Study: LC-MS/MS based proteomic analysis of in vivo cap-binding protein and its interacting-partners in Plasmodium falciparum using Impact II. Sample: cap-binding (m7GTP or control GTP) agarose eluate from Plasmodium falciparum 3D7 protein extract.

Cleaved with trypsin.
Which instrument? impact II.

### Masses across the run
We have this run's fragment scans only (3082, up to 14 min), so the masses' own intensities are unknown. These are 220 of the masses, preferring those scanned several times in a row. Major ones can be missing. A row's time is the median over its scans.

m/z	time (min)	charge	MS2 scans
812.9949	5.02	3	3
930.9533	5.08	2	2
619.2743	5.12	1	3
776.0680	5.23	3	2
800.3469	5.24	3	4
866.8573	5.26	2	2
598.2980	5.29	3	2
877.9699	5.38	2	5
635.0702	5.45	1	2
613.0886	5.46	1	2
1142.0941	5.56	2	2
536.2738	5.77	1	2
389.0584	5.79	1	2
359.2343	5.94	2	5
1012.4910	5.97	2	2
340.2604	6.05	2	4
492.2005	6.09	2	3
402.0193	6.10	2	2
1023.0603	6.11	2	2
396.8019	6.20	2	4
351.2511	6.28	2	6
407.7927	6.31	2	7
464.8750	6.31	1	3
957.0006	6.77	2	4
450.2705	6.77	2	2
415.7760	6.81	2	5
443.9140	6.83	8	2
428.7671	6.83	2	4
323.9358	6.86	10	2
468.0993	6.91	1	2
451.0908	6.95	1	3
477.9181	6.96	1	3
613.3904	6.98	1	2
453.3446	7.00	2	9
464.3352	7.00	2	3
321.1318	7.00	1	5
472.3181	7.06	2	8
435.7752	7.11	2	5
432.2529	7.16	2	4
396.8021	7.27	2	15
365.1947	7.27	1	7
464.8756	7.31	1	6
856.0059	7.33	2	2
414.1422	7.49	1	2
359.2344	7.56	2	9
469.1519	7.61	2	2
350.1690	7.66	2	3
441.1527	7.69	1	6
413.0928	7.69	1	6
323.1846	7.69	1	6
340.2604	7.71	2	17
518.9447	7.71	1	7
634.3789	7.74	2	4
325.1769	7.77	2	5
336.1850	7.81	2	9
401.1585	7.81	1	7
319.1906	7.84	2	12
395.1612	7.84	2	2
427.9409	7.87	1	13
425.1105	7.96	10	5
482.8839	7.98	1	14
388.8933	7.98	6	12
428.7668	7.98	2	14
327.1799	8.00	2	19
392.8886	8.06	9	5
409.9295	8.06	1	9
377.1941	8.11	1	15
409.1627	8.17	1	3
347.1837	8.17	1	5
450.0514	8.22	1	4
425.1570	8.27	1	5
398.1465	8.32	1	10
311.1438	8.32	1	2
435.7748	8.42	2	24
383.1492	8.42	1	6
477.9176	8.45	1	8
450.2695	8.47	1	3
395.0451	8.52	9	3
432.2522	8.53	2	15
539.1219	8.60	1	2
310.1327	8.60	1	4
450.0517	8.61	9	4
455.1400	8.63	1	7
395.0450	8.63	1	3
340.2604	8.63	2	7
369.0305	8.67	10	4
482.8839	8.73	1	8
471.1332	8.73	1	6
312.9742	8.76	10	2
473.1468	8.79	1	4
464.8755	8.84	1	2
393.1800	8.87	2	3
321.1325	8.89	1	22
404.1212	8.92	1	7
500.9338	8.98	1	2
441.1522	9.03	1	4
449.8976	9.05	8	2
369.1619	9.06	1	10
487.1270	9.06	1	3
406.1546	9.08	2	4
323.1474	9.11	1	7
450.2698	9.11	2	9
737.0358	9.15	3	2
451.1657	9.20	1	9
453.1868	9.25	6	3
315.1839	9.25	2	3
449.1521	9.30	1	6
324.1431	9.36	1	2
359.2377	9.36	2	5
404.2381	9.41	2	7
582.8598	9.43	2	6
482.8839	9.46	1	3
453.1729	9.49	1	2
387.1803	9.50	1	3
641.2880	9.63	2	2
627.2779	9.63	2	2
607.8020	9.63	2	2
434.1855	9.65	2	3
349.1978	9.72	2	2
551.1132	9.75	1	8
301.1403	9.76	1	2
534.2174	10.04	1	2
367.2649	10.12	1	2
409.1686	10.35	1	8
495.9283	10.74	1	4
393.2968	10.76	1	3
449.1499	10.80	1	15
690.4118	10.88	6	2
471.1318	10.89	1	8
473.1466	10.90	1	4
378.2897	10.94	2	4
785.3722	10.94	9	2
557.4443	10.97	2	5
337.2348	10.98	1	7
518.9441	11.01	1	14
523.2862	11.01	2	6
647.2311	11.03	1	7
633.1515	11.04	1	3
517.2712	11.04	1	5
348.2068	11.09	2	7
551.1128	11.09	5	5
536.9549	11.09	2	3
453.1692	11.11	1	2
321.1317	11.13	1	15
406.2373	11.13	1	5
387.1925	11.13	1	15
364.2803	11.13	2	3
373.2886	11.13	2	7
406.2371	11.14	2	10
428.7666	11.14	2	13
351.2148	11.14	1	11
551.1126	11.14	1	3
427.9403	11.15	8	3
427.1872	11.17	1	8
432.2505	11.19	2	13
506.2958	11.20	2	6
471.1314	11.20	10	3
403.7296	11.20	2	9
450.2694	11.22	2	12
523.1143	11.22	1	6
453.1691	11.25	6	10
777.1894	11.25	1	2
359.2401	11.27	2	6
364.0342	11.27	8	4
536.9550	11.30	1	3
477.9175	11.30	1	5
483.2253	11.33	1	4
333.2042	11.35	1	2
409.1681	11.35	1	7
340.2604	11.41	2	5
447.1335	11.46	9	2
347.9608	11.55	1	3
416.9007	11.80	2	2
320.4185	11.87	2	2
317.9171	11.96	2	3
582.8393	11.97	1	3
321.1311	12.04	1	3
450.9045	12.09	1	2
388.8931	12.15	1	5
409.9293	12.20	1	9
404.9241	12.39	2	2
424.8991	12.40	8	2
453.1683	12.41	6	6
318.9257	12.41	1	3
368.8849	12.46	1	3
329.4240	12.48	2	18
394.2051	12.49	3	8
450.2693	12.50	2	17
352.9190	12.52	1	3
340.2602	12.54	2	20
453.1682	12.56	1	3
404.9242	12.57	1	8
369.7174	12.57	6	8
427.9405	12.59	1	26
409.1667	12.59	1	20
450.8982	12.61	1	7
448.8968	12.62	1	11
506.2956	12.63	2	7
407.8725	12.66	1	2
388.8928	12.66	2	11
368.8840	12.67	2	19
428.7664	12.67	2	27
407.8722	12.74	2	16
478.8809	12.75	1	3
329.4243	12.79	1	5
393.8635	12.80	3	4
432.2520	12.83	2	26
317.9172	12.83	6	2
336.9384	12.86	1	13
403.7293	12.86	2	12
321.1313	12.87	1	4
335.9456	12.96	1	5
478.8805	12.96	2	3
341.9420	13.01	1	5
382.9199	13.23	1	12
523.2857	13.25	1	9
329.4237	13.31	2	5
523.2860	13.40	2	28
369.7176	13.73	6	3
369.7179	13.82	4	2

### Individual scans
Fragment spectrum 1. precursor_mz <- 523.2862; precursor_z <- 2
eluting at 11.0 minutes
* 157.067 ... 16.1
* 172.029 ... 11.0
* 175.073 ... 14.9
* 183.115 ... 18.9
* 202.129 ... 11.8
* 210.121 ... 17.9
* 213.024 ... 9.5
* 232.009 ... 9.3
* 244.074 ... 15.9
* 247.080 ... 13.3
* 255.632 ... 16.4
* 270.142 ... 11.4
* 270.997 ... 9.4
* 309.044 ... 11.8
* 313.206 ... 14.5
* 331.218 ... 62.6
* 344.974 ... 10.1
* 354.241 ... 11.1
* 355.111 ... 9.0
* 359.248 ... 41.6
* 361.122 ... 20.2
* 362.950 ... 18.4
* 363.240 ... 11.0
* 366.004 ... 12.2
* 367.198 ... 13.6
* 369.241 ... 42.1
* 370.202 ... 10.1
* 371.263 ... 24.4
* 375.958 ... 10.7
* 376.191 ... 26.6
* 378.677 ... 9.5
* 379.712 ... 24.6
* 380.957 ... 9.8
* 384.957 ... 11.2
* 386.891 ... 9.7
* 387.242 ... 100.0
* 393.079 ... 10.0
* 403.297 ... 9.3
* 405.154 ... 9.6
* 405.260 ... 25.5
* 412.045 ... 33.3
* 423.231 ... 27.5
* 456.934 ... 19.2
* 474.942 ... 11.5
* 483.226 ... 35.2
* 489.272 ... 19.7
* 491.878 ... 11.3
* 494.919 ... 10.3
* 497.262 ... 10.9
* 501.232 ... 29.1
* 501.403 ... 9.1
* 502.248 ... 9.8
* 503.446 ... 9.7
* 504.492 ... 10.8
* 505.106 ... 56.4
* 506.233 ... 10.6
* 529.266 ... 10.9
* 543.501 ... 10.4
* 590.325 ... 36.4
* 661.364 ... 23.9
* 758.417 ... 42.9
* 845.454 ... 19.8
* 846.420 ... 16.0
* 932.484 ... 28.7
What each peak is: 758.417: y7, 590.325: y5, 932.484: y9, 423.231: y8(2+), 376.191: y3, 379.712: y7(2+), 661.364: y6, 845.454: y8, 489.272: y4, 183.115: b2-H2O, 367.198: b4-H2O, 270.142: b3-H2O
Peptide: LSSPATLNSR
P(correct): 0.99
Other possibilities: none

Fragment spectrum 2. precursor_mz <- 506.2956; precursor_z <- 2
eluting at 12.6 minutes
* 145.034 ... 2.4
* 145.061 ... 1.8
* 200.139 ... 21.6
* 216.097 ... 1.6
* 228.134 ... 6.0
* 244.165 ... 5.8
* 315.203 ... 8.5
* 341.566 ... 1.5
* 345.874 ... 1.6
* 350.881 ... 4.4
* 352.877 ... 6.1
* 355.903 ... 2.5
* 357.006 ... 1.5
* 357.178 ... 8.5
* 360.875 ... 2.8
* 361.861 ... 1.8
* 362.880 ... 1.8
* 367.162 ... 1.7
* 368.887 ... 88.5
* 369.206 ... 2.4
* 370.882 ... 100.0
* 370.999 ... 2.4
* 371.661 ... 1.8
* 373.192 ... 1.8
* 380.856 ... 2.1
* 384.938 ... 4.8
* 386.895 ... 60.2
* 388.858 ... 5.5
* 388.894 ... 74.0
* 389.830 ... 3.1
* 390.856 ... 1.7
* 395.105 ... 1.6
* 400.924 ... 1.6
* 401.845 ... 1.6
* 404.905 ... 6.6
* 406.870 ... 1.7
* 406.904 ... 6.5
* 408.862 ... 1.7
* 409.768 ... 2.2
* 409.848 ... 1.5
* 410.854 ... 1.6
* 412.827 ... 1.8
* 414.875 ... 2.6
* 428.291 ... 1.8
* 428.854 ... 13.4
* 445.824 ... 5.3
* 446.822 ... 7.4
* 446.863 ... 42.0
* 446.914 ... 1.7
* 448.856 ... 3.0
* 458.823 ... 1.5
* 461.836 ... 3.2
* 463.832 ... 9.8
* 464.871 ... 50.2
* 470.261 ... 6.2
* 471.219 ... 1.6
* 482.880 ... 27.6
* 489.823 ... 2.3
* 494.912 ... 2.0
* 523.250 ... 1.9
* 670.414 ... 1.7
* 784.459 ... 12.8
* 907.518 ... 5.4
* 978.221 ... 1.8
What each peak is: 200.139: a2, 784.459: y7, 315.203: y3, 228.134: b2, 244.165: y2, 428.291: y4, 670.414: y6, 471.219: b4
Peptide: NINEIIAPK
P(correct): 0.90
Other possibilities: none

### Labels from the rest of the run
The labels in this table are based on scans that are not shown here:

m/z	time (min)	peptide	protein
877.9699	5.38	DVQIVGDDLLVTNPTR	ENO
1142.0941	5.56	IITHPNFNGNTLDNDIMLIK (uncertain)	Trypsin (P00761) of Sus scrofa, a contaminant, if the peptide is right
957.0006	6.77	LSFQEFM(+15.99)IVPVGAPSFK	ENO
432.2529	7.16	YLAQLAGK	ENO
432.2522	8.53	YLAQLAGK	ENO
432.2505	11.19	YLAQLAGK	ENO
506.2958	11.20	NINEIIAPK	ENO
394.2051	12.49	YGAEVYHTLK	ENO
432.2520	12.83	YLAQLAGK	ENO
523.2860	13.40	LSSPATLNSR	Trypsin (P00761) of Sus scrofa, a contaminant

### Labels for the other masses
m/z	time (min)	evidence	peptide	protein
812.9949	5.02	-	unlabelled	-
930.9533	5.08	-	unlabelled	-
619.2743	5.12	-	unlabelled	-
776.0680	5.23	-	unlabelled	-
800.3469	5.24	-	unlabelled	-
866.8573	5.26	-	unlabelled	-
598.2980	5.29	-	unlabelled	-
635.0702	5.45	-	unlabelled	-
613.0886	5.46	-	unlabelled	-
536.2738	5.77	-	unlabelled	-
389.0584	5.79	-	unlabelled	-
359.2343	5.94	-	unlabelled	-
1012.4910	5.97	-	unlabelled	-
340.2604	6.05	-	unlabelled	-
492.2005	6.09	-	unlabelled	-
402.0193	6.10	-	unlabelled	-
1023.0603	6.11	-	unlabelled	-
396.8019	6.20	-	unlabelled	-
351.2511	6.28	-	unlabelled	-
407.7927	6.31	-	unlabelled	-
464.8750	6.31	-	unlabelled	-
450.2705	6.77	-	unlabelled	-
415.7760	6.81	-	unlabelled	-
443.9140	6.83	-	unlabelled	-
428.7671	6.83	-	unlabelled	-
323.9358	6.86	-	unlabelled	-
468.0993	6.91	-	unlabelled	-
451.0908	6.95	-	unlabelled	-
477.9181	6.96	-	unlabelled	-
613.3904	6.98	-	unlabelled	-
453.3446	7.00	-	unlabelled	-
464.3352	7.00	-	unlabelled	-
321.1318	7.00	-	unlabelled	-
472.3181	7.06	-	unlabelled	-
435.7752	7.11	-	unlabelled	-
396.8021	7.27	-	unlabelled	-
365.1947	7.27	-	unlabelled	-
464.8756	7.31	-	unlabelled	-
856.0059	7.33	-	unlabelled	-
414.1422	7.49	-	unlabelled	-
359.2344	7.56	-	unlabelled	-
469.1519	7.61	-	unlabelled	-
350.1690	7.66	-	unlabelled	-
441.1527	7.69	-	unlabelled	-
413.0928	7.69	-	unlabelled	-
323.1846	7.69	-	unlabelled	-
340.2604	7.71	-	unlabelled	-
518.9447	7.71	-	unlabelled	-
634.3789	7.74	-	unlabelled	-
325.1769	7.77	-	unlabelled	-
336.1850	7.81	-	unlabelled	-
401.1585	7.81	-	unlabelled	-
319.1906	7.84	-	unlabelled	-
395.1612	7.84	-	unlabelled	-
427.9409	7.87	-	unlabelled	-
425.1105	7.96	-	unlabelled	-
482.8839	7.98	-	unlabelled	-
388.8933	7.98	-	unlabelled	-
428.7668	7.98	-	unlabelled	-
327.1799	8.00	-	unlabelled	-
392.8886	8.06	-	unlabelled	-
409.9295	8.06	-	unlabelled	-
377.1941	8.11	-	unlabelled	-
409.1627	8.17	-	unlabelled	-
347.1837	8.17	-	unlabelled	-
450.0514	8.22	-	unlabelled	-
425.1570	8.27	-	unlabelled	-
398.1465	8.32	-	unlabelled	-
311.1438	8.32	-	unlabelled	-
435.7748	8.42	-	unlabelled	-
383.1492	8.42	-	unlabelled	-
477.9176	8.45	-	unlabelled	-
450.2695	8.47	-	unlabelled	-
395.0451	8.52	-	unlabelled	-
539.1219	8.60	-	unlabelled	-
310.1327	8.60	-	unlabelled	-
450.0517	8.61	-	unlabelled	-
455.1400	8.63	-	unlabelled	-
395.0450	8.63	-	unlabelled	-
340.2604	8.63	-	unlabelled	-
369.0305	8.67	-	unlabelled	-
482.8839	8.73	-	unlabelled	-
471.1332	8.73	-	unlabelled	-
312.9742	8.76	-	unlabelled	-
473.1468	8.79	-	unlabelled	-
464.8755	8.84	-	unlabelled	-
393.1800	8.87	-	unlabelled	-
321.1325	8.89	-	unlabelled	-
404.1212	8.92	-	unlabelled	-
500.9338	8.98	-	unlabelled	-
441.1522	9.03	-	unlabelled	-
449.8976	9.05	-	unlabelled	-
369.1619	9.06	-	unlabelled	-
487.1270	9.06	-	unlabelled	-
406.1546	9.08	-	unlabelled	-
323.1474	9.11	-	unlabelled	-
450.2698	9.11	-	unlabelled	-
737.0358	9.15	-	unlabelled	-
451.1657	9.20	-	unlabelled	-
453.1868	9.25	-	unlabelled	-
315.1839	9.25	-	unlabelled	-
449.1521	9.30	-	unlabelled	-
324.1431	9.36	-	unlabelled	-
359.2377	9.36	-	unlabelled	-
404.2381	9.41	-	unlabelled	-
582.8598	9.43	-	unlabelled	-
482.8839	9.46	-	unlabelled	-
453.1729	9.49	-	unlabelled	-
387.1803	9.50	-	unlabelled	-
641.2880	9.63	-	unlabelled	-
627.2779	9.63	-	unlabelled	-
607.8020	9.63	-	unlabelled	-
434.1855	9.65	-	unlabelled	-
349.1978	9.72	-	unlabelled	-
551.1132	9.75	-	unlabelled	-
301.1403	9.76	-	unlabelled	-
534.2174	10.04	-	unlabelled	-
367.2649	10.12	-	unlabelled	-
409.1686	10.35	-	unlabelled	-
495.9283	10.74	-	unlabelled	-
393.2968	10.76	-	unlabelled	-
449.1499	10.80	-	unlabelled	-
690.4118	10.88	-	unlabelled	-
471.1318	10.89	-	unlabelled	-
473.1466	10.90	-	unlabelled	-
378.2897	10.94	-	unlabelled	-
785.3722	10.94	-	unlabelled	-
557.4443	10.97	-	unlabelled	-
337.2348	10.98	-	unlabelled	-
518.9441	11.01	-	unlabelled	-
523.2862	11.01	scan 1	LSSPATLNSR	Trypsin (P00761) of Sus scrofa, a contaminant
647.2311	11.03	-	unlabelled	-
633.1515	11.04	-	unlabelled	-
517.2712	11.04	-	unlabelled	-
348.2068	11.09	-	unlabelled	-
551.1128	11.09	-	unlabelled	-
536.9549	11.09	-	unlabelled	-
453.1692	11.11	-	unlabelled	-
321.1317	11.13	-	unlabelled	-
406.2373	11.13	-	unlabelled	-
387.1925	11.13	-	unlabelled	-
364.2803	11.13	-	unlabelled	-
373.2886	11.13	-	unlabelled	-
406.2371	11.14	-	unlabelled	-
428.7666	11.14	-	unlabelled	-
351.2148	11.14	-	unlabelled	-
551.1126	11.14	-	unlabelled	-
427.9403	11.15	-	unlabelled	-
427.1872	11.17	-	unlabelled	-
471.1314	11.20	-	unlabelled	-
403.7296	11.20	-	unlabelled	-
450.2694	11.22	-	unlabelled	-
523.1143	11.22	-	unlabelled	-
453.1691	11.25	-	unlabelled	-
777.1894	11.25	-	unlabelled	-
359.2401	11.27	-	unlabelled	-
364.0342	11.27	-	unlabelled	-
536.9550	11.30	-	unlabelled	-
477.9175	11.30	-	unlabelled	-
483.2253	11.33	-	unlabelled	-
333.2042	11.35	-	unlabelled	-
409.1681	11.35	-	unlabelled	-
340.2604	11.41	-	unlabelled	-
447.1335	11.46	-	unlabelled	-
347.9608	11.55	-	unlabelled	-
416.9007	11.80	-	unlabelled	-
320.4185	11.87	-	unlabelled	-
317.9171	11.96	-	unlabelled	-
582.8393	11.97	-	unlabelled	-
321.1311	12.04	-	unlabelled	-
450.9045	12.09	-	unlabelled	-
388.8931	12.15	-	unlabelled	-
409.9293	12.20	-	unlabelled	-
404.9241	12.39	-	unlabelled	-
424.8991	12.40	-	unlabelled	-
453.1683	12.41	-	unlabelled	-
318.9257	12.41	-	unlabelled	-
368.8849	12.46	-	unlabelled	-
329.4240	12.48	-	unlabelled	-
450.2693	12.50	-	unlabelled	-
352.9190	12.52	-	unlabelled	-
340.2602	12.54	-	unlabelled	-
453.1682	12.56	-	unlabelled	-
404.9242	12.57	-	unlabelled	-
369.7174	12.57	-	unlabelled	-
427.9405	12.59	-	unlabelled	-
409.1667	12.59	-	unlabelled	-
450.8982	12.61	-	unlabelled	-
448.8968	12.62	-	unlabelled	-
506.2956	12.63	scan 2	NINEIIAPK	ENO
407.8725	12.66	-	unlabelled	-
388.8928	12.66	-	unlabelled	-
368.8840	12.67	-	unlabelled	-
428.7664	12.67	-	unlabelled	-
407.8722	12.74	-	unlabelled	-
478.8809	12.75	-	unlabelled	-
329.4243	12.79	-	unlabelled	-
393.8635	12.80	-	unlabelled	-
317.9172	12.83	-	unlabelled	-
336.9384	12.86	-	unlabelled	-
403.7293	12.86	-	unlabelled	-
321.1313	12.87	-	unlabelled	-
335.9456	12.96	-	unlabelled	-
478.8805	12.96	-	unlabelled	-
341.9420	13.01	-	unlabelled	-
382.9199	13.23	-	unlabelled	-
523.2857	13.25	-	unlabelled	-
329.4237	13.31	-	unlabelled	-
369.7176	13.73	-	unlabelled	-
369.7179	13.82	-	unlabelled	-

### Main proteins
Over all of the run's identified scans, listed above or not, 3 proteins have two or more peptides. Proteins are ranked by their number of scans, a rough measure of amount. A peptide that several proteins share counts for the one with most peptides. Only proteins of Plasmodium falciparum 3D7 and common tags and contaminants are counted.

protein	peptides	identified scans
Trypsin (P00761, Sus scrofa), a common contaminant	5	134
Enolase (ENO, Q8IJN7)	13	60
Keratin, type II cytoskeletal 2 epidermal (KRT2, P35908, Homo sapiens), a common contaminant	3	12